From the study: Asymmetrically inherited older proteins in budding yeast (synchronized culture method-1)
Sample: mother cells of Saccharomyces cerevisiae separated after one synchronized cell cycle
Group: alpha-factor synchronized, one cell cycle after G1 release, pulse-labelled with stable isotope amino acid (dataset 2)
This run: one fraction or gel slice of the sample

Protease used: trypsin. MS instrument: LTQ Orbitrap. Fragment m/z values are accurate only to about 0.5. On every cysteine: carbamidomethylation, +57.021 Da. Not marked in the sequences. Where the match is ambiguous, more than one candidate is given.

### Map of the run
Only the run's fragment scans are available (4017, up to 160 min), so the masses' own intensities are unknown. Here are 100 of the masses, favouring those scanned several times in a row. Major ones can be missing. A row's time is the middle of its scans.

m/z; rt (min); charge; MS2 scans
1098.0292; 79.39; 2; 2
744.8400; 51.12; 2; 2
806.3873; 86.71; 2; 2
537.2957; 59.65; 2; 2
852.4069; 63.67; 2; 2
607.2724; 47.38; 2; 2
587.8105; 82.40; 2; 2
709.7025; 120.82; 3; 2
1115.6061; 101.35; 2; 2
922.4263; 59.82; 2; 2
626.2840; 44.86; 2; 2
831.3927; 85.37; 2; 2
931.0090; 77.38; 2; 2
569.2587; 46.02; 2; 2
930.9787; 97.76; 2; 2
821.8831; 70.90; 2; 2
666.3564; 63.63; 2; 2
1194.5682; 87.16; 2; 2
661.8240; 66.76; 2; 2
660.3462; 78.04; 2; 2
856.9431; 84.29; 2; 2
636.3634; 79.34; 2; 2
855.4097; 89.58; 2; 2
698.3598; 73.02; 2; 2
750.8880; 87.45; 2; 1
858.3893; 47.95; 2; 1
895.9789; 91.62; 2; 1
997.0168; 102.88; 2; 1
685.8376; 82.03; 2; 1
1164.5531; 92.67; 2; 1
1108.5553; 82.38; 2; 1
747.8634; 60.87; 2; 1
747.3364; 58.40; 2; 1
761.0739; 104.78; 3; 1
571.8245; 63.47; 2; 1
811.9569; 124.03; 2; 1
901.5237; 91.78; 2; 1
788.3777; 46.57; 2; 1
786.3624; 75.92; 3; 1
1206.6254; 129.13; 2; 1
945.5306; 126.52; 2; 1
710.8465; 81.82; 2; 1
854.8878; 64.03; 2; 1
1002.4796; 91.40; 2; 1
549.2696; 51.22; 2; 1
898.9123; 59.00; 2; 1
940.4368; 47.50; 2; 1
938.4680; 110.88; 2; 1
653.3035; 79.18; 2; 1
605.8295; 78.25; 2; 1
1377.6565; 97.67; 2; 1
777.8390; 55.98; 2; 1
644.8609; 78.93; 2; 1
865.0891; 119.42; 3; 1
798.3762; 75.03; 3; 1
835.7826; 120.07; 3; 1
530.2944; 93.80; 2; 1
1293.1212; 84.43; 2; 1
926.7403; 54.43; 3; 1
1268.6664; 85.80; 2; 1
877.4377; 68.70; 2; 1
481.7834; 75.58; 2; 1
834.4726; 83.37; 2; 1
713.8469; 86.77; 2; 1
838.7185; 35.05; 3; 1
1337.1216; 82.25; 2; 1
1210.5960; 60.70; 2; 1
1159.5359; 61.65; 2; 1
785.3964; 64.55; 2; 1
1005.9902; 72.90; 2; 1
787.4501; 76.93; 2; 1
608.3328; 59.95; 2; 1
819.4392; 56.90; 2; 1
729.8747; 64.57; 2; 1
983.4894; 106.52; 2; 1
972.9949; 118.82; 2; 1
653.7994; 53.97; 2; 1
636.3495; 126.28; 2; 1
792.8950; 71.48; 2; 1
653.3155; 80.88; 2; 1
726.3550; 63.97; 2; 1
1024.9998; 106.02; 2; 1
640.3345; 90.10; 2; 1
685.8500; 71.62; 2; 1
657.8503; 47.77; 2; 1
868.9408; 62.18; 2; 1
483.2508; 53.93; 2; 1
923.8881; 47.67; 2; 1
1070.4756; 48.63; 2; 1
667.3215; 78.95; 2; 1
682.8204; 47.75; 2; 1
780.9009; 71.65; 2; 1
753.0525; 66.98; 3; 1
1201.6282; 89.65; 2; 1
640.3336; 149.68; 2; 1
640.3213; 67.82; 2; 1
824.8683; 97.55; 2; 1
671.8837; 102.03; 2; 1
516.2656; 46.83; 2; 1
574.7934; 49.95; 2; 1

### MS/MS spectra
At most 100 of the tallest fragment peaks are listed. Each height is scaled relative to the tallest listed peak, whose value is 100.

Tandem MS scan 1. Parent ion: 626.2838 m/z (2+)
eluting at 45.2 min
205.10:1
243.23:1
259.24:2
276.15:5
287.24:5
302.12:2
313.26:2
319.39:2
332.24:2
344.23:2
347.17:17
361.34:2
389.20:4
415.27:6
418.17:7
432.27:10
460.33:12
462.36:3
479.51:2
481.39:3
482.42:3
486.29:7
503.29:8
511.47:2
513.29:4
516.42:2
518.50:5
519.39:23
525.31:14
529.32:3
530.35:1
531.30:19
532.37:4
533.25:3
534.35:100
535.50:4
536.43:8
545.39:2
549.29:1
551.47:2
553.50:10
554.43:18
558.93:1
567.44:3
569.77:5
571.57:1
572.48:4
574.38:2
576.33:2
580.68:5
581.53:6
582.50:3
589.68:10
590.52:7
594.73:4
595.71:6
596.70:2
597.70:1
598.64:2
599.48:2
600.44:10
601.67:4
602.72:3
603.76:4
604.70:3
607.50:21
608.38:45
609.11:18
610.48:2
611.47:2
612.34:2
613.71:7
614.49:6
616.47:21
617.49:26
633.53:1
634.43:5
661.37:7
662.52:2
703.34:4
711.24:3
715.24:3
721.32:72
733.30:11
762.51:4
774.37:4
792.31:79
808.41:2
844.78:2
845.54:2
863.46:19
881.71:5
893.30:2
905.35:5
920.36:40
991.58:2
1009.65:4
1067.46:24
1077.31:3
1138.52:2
Ranked matches:
  IAFGAASDGDGDR | near certain, 99%
Peaks accounted for: y3 at 347.17, b4 at 389.20, a5 or y9++ at 432.27, b5 at 460.33, a6 at 503.29, b6-H2O at 513.29, y5 at 519.39, y11-H2O++ at 525.31, b6 at 531.30, b6 M+1 at 532.37, y11++ at 534.35, y12++ at 569.77, b7-H2O at 600.44, precursor-H2O++ at 617.49, y7-H2O at 703.34, y7 at 721.32, b8 at 733.30, y8-H2O at 774.37, y8 at 792.31, y9 at 863.46, b10 at 905.35, y10 at 920.36, y11 at 1067.46, y12 at 1138.52

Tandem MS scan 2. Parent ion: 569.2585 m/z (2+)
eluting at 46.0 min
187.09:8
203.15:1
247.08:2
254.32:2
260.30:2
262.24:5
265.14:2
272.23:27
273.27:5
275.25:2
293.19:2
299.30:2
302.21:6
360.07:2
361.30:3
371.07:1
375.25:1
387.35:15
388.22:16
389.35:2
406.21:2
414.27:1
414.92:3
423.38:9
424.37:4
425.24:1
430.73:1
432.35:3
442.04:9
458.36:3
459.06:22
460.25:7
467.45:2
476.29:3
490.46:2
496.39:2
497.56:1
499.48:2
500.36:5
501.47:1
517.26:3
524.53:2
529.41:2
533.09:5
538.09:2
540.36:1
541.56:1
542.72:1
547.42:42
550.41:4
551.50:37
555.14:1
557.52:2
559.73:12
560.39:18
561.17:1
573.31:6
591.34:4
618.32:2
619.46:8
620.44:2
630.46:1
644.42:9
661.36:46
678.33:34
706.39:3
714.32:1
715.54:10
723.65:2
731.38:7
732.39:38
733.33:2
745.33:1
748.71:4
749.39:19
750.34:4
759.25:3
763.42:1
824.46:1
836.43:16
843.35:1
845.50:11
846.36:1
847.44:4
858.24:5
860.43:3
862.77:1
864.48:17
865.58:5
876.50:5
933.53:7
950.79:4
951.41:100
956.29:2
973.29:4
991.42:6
Ranked matches:
  SVDSAMDAVDK | near certain, 99%
Peaks accounted for: b2 at 187.09, y2 at 262.24, b3 at 302.21, y4 at 432.35, b5 at 460.25, y9++ at 476.29, y5 at 547.42, precursor-H2O++ at 560.39, b6-H2O at 573.31, b6 at 591.34, y6-NH3 at 661.36, y6 at 678.33, b7 at 706.39, y7-H2O at 731.38, y7-NH3 at 732.39, y7-NH3 M+1 at 733.33, y7 at 749.39, y7 M+1 at 750.34, b8-H2O at 759.25, y8 at 836.43, b9 at 876.50, y9-H2O at 933.53, y9 at 951.41, b10 at 991.42

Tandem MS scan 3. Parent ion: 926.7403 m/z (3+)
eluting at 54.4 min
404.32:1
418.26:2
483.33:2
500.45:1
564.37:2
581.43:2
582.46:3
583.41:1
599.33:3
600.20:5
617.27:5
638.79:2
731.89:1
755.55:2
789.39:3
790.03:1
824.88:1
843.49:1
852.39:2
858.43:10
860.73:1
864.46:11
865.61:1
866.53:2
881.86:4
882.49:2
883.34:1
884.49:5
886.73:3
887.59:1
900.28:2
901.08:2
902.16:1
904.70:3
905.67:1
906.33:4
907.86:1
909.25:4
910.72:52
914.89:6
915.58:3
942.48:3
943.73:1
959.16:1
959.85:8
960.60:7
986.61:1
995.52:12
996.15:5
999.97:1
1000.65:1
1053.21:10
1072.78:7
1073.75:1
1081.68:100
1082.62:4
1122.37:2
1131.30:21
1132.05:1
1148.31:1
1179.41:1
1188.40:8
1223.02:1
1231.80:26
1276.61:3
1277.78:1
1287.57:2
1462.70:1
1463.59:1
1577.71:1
Ranked matches:
  TSQSNVGDAVGNADSVEFNSEHDSPSK | near certain, 99%
Peaks accounted for: b6-H2O at 599.33, b6-NH3 at 600.20, b6 at 617.27, y25-H2O+++ or y25-NH3+++ at 858.43, y25+++ at 864.46, y16++ at 881.86, y17++ at 910.72, b10-NH3 at 942.48, y18++ at 959.85, y19++ at 995.52, y20++ at 1053.21, y21++ at 1081.68, y22++ at 1131.30, y23++ at 1188.40, y24++ at 1231.80, y11 at 1276.61, y11 M+1 at 1277.78

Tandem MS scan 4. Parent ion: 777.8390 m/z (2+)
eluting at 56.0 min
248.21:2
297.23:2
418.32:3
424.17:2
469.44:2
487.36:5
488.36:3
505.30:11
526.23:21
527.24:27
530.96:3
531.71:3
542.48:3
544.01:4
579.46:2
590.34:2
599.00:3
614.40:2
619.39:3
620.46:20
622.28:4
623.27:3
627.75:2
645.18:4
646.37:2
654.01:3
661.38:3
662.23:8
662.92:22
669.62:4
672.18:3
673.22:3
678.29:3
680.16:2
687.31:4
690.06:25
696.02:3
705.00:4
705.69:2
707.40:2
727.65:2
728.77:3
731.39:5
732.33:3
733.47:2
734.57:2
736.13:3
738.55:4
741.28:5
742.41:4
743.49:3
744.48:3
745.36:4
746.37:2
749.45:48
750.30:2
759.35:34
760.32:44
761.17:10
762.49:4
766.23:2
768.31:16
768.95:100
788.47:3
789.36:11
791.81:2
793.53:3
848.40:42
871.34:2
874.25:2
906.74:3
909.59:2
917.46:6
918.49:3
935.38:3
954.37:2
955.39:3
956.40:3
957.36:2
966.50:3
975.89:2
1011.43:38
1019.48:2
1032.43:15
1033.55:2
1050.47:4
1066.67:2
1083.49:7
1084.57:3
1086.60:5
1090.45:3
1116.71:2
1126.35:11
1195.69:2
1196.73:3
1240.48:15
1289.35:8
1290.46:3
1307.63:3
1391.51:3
Ranked matches:
  QWNDYVEDQETK | near certain, 99%
Peaks accounted for: y2 at 248.21, b2-H2O at 297.23, y4 at 505.30, b4-H2O at 526.23, b4-NH3 at 527.24, y5 at 620.46, b5 at 707.40, y6-H2O at 731.39, y6 at 749.45, y6 M+1 at 750.30, precursor-H2O++ at 768.95, b6-NH3 at 789.36, y7 at 848.40, b7-H2O at 917.46, b7-H2O M+1 at 918.49, b7 at 935.38, y8 at 1011.43, b8-H2O at 1032.43, b8-H2O M+1 at 1033.55, b8 at 1050.47, y9 at 1126.35, y10 at 1240.48, b10 at 1307.63, b11-NH3 at 1391.51

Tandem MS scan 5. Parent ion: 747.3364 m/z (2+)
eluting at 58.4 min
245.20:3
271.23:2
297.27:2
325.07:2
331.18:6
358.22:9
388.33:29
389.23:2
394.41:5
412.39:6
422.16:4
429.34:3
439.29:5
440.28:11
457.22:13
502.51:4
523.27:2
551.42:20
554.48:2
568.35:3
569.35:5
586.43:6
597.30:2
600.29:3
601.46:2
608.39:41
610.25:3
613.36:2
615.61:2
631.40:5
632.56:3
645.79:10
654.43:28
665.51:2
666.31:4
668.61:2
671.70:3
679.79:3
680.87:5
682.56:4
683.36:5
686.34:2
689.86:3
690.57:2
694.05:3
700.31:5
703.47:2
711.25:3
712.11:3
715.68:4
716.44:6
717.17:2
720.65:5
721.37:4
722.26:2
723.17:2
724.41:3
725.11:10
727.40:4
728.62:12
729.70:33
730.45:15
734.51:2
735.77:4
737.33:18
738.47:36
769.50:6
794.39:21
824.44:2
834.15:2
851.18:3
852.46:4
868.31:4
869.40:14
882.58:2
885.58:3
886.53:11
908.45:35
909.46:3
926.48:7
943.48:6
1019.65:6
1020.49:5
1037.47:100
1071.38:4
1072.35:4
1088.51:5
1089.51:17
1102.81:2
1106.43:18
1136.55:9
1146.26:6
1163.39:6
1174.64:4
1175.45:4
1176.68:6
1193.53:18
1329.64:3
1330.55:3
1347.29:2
Ranked matches:
  DANGVENWGYGPSK | near certain, 99%
Peaks accounted for: y3 at 331.18, b4 at 358.22, y4 at 388.33, y4 M+1 at 389.23, b5-H2O at 439.29, b5-NH3 at 440.28, b5 at 457.22, y5 at 551.42, b6-H2O at 568.35, y6 at 608.39, y12++ at 654.43, b7-NH3 at 683.36, y13++ at 689.86, b7 at 700.31, precursor-H2O++ at 738.47, y7 at 794.39, b8-H2O at 868.31, b8-NH3 at 869.40, b8 at 886.53, y8 at 908.45, y8 M+1 at 909.46, b9-NH3 at 926.48, b9 at 943.48, y9 at 1037.47, b10-H2O at 1088.51, b10-NH3 at 1089.51, b10 at 1106.43, y10 at 1136.55, y11 at 1193.53, b13-H2O at 1329.64

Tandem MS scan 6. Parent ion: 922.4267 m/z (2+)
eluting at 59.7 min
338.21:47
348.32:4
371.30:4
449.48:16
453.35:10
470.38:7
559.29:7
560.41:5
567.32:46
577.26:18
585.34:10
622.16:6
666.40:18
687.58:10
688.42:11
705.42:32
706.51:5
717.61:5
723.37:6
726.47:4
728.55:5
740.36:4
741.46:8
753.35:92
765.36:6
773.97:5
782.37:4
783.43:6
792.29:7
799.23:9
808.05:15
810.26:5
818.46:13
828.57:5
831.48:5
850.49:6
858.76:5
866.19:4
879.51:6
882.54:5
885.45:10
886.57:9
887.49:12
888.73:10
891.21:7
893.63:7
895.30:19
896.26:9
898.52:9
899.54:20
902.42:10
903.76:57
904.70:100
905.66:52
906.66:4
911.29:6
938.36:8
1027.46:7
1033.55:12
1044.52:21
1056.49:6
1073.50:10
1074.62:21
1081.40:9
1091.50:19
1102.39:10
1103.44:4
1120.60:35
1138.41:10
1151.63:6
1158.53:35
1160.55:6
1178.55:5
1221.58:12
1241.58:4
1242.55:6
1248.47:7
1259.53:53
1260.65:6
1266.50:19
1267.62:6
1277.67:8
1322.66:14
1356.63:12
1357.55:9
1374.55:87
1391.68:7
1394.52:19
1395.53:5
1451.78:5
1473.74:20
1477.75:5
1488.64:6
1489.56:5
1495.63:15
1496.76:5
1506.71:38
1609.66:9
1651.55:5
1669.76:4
Ranked matches:
  LGAEVDTNQYSVNDYR | near certain, 99%
Peaks accounted for: y2 at 338.21, b4 at 371.30, y3 at 453.35, b5 at 470.38, y4 at 567.32, b6 at 585.34, y5 at 666.40, y6 at 753.35, b8-H2O at 782.37, b8-NH3 at 783.43, y7-H2O at 898.52, y8-NH3 at 1027.46, y8 at 1044.52, b10-H2O at 1073.50, b10 at 1091.50, y9 at 1158.53, b11-H2O at 1160.55, b11 at 1178.55, y10-H2O at 1241.58, y10-NH3 at 1242.55, y10 at 1259.53, b12 at 1277.67, y11-H2O at 1356.63, y11 at 1374.55, b13 at 1391.68, y12 at 1473.74, b14-H2O at 1488.64, b14-H2O M+1 at 1489.56, b14 at 1506.71, b15 at 1669.76

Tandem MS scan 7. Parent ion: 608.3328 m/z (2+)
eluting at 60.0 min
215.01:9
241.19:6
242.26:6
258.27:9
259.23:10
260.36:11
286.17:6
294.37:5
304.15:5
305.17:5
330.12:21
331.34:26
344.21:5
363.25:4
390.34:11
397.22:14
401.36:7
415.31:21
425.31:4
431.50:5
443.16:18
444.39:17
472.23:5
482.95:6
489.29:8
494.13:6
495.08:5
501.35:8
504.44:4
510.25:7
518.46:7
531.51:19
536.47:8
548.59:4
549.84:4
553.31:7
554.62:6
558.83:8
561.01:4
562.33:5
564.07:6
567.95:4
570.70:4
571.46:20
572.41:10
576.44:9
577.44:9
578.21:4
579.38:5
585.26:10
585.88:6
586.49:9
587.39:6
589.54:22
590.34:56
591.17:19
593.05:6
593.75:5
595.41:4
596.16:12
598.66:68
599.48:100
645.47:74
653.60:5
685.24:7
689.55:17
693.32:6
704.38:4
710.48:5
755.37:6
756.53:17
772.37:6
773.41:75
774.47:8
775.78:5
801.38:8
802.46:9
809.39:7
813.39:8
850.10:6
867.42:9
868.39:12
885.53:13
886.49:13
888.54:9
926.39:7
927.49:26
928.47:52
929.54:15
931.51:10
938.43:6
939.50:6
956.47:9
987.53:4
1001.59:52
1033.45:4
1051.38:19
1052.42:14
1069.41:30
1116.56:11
Ranked matches:
  VDDLQNSIALK | near certain, 99%
Peaks accounted for: b2 at 215.01, y2-H2O at 242.26, y2 at 260.36, b3 at 330.12, y3 at 331.34, a4 at 415.31, b4-H2O at 425.31, b4 at 443.16, y9++ at 501.35, y5 at 531.51, b5-H2O at 553.31, y10++ at 558.83, b5 at 571.46, precursor-H2O++ at 599.48, y6 at 645.47, b6 at 685.24, y7-NH3 at 756.53, b7 at 772.37, y7 at 773.41, y7 M+1 at 774.47, b8-H2O at 867.42, b8-NH3 at 868.39, b8 at 885.53, y8 at 886.49, b9-H2O at 938.43, b9 at 956.47, y9 at 1001.59, b10 at 1069.41, y10 at 1116.56

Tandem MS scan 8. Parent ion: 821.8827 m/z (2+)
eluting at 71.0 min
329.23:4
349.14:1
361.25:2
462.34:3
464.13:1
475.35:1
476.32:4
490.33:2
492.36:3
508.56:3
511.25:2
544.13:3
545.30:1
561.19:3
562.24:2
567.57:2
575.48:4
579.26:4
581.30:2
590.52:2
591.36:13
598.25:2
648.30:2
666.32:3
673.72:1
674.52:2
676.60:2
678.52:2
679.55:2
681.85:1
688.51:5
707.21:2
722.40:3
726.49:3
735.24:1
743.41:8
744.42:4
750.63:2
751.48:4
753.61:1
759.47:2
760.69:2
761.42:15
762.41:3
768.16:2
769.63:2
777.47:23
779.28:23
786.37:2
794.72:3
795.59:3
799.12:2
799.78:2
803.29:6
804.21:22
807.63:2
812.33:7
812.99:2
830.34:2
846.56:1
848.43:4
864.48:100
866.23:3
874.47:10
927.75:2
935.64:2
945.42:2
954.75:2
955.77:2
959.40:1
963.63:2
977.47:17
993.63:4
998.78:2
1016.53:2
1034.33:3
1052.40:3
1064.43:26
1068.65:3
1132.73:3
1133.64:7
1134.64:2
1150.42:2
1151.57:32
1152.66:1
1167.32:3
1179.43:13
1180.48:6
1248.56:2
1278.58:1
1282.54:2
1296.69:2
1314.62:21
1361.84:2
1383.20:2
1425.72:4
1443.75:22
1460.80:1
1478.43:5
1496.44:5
Ranked matches:
  AQEYSSISWDDTLK | near certain, 99%
Peaks accounted for: b3 at 329.23, y4 at 476.32, b4 at 492.36, b5-H2O at 561.19, b5 at 579.26, y5 at 591.36, b6-H2O at 648.30, b6 at 666.32, y12++ at 722.40, y6-H2O at 759.47, b7-H2O at 761.42, y6 at 777.47, b7 at 779.28, precursor-H2O++ at 812.99, b8-H2O at 848.43, y7 at 864.48, b8 at 866.23, y8 at 977.47, b9-H2O at 1034.33, b9 at 1052.40, y9 at 1064.43, y10-H2O at 1133.64, y10 at 1151.57, y10 M+1 at 1152.66, b10 at 1167.32, b11 at 1282.54, y11-H2O at 1296.69, y11 at 1314.62, y12-H2O at 1425.72, y12 at 1443.75

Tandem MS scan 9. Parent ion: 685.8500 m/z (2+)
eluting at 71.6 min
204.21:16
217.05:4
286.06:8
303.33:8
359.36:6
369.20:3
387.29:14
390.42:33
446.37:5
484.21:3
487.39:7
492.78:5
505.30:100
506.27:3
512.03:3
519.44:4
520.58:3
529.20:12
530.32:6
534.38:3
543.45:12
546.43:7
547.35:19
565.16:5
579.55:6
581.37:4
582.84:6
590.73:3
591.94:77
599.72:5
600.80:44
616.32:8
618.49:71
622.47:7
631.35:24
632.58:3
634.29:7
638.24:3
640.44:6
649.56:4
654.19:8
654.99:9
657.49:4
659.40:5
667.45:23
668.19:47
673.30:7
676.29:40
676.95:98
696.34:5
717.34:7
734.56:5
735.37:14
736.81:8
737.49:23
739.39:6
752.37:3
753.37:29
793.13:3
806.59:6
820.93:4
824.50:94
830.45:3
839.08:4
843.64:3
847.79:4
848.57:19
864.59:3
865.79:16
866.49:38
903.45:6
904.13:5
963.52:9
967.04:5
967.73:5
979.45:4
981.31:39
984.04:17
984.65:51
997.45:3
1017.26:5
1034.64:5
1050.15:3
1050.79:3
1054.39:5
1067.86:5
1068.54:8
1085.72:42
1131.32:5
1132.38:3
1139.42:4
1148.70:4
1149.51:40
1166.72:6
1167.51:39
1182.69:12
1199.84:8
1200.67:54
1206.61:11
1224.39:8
Ranked matches:
  GIDTCSLIDSVGK(+6) | near certain, 98%
Peaks accounted for: a4 at 359.36, b4 at 387.29, a5 at 519.44, b5-H2O at 529.20, b5-H2O M+1 at 530.32, y10++ at 543.45, b5 at 547.35, y11++ at 600.80, b6-H2O at 616.32, b6 at 634.29, precursor-H2O++ at 676.95, y7 at 737.49, y8-H2O at 806.59, y8 at 824.50, y9 at 984.65, y10 at 1085.72, y11-H2O at 1182.69, y11 at 1200.67

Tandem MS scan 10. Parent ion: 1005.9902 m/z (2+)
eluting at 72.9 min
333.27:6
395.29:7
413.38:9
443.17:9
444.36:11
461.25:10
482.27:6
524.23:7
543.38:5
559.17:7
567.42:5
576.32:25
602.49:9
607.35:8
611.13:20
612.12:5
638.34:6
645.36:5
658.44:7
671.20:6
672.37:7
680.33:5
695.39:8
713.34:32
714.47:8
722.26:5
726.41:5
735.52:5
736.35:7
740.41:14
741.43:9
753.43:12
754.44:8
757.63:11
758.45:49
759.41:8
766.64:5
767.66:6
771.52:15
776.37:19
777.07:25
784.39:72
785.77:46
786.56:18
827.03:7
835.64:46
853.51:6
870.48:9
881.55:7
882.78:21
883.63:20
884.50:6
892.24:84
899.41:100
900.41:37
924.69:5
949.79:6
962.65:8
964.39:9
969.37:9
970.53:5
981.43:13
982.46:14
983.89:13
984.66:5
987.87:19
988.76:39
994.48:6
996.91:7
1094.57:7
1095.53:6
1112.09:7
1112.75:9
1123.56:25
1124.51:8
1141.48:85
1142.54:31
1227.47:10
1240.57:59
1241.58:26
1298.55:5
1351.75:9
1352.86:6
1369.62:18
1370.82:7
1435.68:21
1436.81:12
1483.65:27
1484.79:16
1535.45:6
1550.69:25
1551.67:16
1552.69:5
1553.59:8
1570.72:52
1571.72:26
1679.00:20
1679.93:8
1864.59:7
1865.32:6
Ranked matches:
  IDIVSNEVEIDAHDQWK | near certain, 99%
Peaks accounted for: y2 at 333.27, a4 at 413.38, y3-H2O at 443.17, y3 at 461.25, y4-NH3 at 559.17, y4 at 576.32, y5-H2O at 695.39, y5 at 713.34, y5 M+1 at 714.47, b7-H2O at 753.43, b7 at 771.52, y13-H2O++ at 777.07, y6 at 784.39, y13++ at 785.77, y14++ at 835.64, b8-NH3 at 853.51, b8 at 870.48, y15++ at 892.24, y7 at 899.41, y7 M+1 at 900.41, b9-H2O at 981.43, b9-NH3 at 982.46, y8-H2O at 994.48, precursor-H2O++ at 996.91, b10-H2O at 1094.57, y9-H2O at 1123.56, y9 at 1141.48, y9 M+1 at 1142.54, b11 at 1227.47, y10 at 1240.57, y10 M+1 at 1241.58, b12 at 1298.55, y11 at 1369.62, b13 at 1435.68, b13 M+1 at 1436.81, y12 at 1483.65, y12 M+1 at 1484.79, b14 at 1550.69, b14 M+1 at 1551.67, y13-NH3 at 1553.59, y13 at 1570.72, y13 M+1 at 1571.72

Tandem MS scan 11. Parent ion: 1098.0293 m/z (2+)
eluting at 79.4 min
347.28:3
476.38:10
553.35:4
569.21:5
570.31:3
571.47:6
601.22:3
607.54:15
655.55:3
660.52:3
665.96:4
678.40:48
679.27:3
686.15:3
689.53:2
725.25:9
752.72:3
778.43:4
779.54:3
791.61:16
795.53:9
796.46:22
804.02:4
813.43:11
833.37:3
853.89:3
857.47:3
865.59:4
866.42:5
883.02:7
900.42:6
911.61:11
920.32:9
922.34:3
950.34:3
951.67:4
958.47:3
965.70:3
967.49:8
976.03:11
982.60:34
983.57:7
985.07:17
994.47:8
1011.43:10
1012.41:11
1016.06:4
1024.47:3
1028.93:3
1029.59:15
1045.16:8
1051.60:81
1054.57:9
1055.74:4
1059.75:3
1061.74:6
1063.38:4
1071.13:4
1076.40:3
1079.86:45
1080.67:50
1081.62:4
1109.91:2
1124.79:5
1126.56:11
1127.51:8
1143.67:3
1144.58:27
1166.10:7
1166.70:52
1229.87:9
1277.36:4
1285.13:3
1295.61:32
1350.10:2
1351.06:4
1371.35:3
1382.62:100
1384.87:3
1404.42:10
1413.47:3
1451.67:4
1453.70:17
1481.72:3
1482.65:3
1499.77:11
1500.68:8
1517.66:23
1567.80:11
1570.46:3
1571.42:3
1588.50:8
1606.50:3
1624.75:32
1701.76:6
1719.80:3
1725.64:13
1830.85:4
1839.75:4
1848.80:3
Ranked matches:
  LIENTGNASEDPYIAMESLK | near certain, 99%
Peaks accounted for: y3 at 347.28, y4 at 476.38, b5-H2O at 553.35, b5 at 571.47, y5 at 607.54, y6-H2O at 660.52, y6 at 678.40, y6 M+1 at 679.27, b7-NH3 at 725.25, y7 at 791.61, b8-H2O at 795.53, b8-NH3 at 796.46, b8 at 813.43, b9 at 900.42, y17-H2O++ at 911.61, y17++ at 920.32, y18-H2O++ at 976.03, y18++ at 985.07, b10-H2O at 1011.43, b10-NH3 at 1012.41, b10 at 1029.59, y9 at 1051.60, b11-H2O at 1126.56, b11 at 1144.58, y10 at 1166.70, y11 at 1295.61, y12 at 1382.62, y13 at 1453.70, b14-H2O at 1499.77, b14 at 1517.66, y14 at 1567.80, y15 at 1624.75, b16-H2O at 1701.76, b16 at 1719.80, y16 at 1725.64, b17-H2O at 1830.85, y17 at 1839.75, b17 at 1848.80

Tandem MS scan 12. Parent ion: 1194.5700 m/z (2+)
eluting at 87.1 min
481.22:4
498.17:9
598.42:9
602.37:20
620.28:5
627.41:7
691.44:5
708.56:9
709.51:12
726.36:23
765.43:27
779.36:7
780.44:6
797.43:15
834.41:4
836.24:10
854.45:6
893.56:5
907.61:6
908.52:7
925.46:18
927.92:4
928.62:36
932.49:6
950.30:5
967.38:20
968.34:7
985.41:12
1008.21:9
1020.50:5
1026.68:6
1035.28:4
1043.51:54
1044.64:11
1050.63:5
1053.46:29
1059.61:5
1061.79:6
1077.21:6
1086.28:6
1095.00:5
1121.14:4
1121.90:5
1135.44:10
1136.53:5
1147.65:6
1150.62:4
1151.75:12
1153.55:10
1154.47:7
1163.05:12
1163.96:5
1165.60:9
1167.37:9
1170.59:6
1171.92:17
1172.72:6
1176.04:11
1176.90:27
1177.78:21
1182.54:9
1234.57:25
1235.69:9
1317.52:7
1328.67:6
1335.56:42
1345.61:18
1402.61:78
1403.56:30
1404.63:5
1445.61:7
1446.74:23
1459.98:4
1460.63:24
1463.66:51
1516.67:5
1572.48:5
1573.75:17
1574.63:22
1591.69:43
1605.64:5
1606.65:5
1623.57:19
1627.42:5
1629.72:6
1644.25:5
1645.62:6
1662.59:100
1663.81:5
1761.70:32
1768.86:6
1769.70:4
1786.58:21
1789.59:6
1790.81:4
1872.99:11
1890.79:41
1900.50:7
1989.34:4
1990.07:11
Ranked matches:
  AQAQVEVAQQEYDYYNDLLK | near certain, 99%
Peaks accounted for: b5-NH3 at 481.22, b5 at 498.17, y5 at 602.37, b6 at 627.41, b7 at 726.36, y6 at 765.43, b8-H2O at 779.36, b8 at 797.43, b9-NH3 at 908.52, b9 at 925.46, y7 at 928.62, y8 at 1043.51, y8 M+1 at 1044.64, b10 at 1053.46, y17++ at 1059.61, y18++ at 1095.00, b11-NH3 at 1165.60, b11 at 1182.54, y10-H2O at 1317.52, b12-NH3 at 1328.67, y10 at 1335.56, b12 at 1345.61, y11-H2O at 1445.61, b13 at 1460.63, y11 at 1463.66, y12-H2O at 1573.75, y12-NH3 at 1574.63, y12 at 1591.69, b14-H2O at 1605.64, b14 at 1623.57, y13-NH3 at 1645.62, y13 at 1662.59, y14 at 1761.70, b15-H2O at 1768.86, y15 at 1890.79, y16 at 1990.07

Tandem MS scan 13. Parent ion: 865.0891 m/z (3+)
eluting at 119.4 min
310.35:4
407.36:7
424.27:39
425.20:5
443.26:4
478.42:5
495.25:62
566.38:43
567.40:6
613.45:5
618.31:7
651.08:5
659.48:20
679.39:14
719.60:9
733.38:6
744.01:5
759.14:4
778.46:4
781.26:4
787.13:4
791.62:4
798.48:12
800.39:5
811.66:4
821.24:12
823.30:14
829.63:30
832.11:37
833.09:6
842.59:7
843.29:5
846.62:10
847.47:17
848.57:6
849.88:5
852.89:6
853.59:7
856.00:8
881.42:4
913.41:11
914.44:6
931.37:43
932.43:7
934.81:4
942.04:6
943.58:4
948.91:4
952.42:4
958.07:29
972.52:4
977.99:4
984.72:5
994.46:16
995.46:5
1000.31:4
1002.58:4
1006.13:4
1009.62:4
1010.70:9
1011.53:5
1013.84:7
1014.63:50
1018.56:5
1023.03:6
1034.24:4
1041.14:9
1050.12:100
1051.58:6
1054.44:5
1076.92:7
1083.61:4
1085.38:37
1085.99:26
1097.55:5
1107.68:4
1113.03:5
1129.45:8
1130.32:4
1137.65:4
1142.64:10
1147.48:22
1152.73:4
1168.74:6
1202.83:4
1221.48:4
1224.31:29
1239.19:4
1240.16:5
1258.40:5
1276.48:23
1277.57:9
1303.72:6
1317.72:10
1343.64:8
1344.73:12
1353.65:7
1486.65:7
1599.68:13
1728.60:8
Ranked matches:
  ATGQEMDVVSEEPLIEWLAANYK | near certain, 99%
Peaks accounted for: y3 at 424.27, y3 M+1 at 425.20, y4 at 495.25, y5 at 566.38, y5 M+1 at 567.40, b6 at 618.31, y11++ at 659.48, y6 at 679.39, b7 at 733.38, b14++ at 744.01, b15++ at 800.39, y14-NH3++ or y14-H2O++ at 823.30, y14++ at 832.11, y7-H2O at 847.47, y7-H2O M+1 at 848.57, y15++ at 881.42, b9-H2O at 913.41, b9 at 931.37, b9 M+1 at 932.43, b17++ at 958.07, y8 at 994.46, y8 M+1 at 995.46, b18++ at 1014.63, b10 at 1018.56, b19-H2O++ at 1041.14, b19++ at 1050.12, b20++ at 1085.38, y9 at 1107.68, b11-H2O at 1129.45, b11-H2O M+1 at 1130.32, b21++ at 1142.64, b11 at 1147.48, b22++ at 1224.31, b12 at 1276.48, b12 M+1 at 1277.57, y11 at 1317.72, b14 at 1486.65, b15 at 1599.68

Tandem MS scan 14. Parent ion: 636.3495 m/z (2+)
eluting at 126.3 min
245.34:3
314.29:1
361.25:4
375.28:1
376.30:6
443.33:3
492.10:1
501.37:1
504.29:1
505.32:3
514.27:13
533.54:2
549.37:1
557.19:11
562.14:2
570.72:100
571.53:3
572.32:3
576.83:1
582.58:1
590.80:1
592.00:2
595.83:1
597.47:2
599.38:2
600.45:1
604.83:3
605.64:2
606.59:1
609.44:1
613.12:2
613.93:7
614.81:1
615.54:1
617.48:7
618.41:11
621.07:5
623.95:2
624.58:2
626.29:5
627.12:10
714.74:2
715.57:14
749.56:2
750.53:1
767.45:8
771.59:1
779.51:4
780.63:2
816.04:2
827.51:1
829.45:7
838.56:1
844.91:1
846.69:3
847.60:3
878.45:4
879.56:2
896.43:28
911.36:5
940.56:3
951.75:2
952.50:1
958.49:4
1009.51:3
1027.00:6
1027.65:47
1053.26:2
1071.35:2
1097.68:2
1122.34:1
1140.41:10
Ranked matches:
  TVIENPLEMLL | near certain, 99%
Peaks accounted for: y2 at 245.34, y3 at 376.30, b4 at 443.33, y4 at 505.32, b5 at 557.19, y5 at 618.41, a6 at 626.29, precursor-H2O++ at 627.12, y6 at 715.57, b7 at 767.45, y7 at 829.45, b8-H2O at 878.45, b8 at 896.43, y8-H2O at 940.56, y8 at 958.49, b9-H2O at 1009.51, b9 at 1027.65, b10 at 1140.41

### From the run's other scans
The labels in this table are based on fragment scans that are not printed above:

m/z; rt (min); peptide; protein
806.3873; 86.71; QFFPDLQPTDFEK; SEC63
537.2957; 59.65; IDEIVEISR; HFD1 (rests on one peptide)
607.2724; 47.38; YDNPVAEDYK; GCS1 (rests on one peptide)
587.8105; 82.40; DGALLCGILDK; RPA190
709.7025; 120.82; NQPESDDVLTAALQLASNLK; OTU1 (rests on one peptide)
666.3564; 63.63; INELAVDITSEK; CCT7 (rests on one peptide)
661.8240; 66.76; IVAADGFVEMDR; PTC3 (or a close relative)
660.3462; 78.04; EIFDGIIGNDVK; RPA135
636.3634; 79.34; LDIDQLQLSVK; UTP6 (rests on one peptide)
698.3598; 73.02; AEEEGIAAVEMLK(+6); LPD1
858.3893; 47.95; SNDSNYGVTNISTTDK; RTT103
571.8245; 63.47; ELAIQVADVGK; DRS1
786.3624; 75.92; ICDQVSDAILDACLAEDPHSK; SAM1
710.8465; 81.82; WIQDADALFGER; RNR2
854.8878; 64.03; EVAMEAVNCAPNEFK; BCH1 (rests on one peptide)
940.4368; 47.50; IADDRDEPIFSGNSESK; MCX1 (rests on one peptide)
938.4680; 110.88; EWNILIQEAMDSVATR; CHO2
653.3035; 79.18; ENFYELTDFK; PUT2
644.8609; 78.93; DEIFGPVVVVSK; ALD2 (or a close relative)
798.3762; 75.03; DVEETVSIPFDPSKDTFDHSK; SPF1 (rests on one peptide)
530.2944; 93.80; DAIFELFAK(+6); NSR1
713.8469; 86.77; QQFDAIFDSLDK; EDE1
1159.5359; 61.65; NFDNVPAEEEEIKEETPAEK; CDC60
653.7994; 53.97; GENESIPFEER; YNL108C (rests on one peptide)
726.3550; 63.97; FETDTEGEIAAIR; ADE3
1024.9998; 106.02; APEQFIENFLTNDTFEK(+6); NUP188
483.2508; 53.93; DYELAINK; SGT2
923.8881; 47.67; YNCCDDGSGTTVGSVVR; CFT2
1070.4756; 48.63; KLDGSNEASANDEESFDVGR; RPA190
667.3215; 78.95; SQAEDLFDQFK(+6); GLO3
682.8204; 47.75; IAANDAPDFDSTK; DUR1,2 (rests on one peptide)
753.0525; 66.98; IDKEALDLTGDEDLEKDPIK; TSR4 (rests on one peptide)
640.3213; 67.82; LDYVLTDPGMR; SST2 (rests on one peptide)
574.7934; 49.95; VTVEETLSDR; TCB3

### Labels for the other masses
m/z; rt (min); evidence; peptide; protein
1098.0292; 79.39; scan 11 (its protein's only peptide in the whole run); LIENTGNASEDPYIAMESLK; UFD4 (rests on one peptide)
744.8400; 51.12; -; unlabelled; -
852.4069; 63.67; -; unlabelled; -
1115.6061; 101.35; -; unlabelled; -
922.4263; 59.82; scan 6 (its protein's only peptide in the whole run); LGAEVDTNQYSVNDYR; ERV41 (rests on one peptide)
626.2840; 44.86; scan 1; IAFGAASDGDGDR; PGM1
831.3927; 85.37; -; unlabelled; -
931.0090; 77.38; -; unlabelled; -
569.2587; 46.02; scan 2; SVDSAMDAVDK; CAM1
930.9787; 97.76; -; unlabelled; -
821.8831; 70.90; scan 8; AQEYSSISWDDTLK; AIP1
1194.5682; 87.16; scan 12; AQAQVEVAQQEYDYYNDLLK; RVS167
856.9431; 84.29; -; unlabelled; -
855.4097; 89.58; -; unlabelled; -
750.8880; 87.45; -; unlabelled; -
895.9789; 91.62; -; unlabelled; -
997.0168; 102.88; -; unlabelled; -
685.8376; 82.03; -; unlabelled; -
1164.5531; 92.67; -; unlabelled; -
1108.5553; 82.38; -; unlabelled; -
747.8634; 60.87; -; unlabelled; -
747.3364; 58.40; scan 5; DANGVENWGYGPSK; PUS7
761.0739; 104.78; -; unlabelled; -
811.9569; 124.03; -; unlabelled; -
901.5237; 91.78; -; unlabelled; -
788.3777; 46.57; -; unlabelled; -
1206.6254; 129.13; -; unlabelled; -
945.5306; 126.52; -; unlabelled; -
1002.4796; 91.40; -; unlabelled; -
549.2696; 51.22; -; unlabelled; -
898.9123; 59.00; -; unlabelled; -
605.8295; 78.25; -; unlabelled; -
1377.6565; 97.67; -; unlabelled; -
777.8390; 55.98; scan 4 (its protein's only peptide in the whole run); QWNDYVEDQETK; YCR016W (rests on one peptide)
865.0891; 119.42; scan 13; ATGQEMDVVSEEPLIEWLAANYK; SUP45
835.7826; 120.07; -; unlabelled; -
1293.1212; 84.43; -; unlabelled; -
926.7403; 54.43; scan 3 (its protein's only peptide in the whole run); TSQSNVGDAVGNADSVEFNSEHDSPSK; ITR1 (rests on one peptide)
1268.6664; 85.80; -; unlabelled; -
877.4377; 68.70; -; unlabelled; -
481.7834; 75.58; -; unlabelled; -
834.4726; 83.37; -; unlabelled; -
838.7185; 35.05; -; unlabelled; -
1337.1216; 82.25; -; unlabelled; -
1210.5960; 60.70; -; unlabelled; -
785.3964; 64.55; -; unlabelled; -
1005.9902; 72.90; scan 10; IDIVSNEVEIDAHDQWK; PYP1
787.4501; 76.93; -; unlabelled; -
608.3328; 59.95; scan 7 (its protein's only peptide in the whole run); VDDLQNSIALK; PAM1 (rests on one peptide)
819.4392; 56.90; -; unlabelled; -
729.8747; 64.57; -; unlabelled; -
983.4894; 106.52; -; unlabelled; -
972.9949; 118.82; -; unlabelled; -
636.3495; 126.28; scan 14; TVIENPLEMLL; LAT1
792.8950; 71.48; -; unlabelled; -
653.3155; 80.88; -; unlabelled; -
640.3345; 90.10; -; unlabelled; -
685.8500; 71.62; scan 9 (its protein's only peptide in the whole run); GIDTCSLIDSVGK(+6); CIR1 (rests on one peptide)
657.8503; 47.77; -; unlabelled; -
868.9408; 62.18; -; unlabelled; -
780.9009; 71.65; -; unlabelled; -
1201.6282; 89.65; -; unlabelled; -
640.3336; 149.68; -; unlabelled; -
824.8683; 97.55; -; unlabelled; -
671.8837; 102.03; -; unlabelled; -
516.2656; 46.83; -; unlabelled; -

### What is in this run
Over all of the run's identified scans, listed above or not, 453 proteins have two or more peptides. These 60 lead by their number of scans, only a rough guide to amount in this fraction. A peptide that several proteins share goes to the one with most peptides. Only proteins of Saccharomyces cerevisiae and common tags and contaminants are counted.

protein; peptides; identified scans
Pyruvate kinase 1 (CDC19, P00549); 7; 68
Heat shock protein SSA2 (SSA2, P10592); 11; 46
Peroxiredoxin AHP1 (AHP1, P38013); 3; 46
Pyruvate decarboxylase isozyme 1 (PDC1, P06169); 5; 45
Phosphoglycerate kinase (PGK1, P00560); 5; 30
Phosphoglycerate mutase 1 (GPM1, P00950); 2; 29
Ribosome-associated molecular chaperone SSB2 (SSB2, P40150) (or a close relative); 7; 28
Elongation factor 2 (EFT1, P32324); 10; 20
eIF-2-alpha kinase activator GCN1 (GCN1, P33892); 14; 15
Heat shock protein homolog SSE1 (SSE1, P32589); 5; 14
Elongation factor 3A (YEF3, P16521); 8; 12
Fatty acid synthase subunit beta (FAS1, P07149); 8; 12
Glyceraldehyde-3-phosphate dehydrogenase 3 (TDH3, P00359); 3; 12
Clathrin heavy chain (CHC1, P22137); 8; 10
Enolase 2 (ENO2, P00925); 7; 10
Ubiquitin-activating enzyme E1 1 (UBA1, P22515); 7; 10
ATP-dependent 6-phosphofructokinase subunit beta (PFK2, P16862); 5; 10
Inosine-5'-monophosphate dehydrogenase 3 (IMD3, P50095); 5; 10
Actin (ACT1, P60010); 3; 10
rRNA biogenesis protein RRP5 (RRP5, Q05022); 8; 9
Glycine--tRNA ligase 1, mitochondrial (GRS1, P38088); 8; 9
ATP-dependent molecular chaperone HSC82 (HSC82, P15108); 8; 9
Acetyl-CoA carboxylase (ACC1, Q00955); 7; 9
Eukaryotic translation initiation factor 4B (TIF3, P34167); 6; 9
Protein disulfide-isomerase (PDI1, P17967); 5; 9
Keratin, type II cytoskeletal 1 (KRT1, P04264, Homo sapiens), a common contaminant; 5; 9
Large ribosomal subunit protein eL22A (RPL22A, P05749); 2; 9
Multifunctional protein URA2 (URA2, P07259); 8; 8
Coatomer subunit beta (SEC26, P41810); 7; 8
Protein SCP160 (SCP160, P06105); 7; 8
Protein translocation protein SEC63 (SEC63, P14906); 6; 8
Tryptophan synthase (TRP5, P00931); 6; 8
Fatty acid synthase subunit alpha (FAS2, P19097); 5; 8
ATP-dependent 6-phosphofructokinase subunit alpha (PFK1, P16861); 5; 8
S-adenosylmethionine synthase 2 (SAM2, P19358); 2; 8
Small ribosomal subunit protein uS3 (RPS3, P05750); 2; 8
Protein transport protein SEC31 (SEC31, P38968); 7; 7
Leucine--tRNA ligase, cytoplasmic (CDC60, P26637); 7; 7
Clustered mitochondria protein 1 (CLU1, Q03690); 6; 7
Plasma membrane ATPase 1 (PMA1, P05030); 5; 7
V-type proton ATPase subunit B (VMA2, P16140); 5; 7
D-2-hydroxyglutarate--pyruvate transhydrogenase DLD3 (DLD3, P39976); 5; 7
[NU+] prion formation protein 1 (NEW1, Q08972); 5; 7
Heat shock protein SSA1 (SSA1, P10591); 4; 7
Large ribosomal subunit protein eL13B (RPL13B, P40212); 3; 7
Large ribosomal subunit protein uL4B (RPL4B, P49626) (or a close relative); 2; 7
Small ribosomal subunit protein eS12 (RPS12, P48589); 2; 7
Fructose-bisphosphate aldolase (FBA1, P14540); 2; 7
Aminopeptidase 2, mitochondrial (APE2, P32454); 6; 6
Valine--tRNA ligase, mitochondrial (VAS1, P07806); 6; 6
DNA-directed RNA polymerase I subunit RPA190 (RPA190, P10964); 5; 6
Ubiquitin carboxyl-terminal hydrolase 6 (UBP6, P43593); 5; 6
Midasin (MDN1, Q12019); 5; 6
26S proteasome regulatory subunit 7 homolog (RPT1, P33299); 5; 6
Vesicular-fusion protein SEC18 (SEC18, P18759); 5; 6
EH domain-containing and endocytosis protein 1 (EDE1, P34216); 5; 6
Elongator complex protein 1 (IKI3, Q06706); 5; 6
Protein transport protein SEC23 (SEC23, P15303); 5; 6
Histidine biosynthesis trifunctional protein (HIS4, P00815); 5; 6
FACT complex subunit SPT16 (SPT16, P32558); 5; 6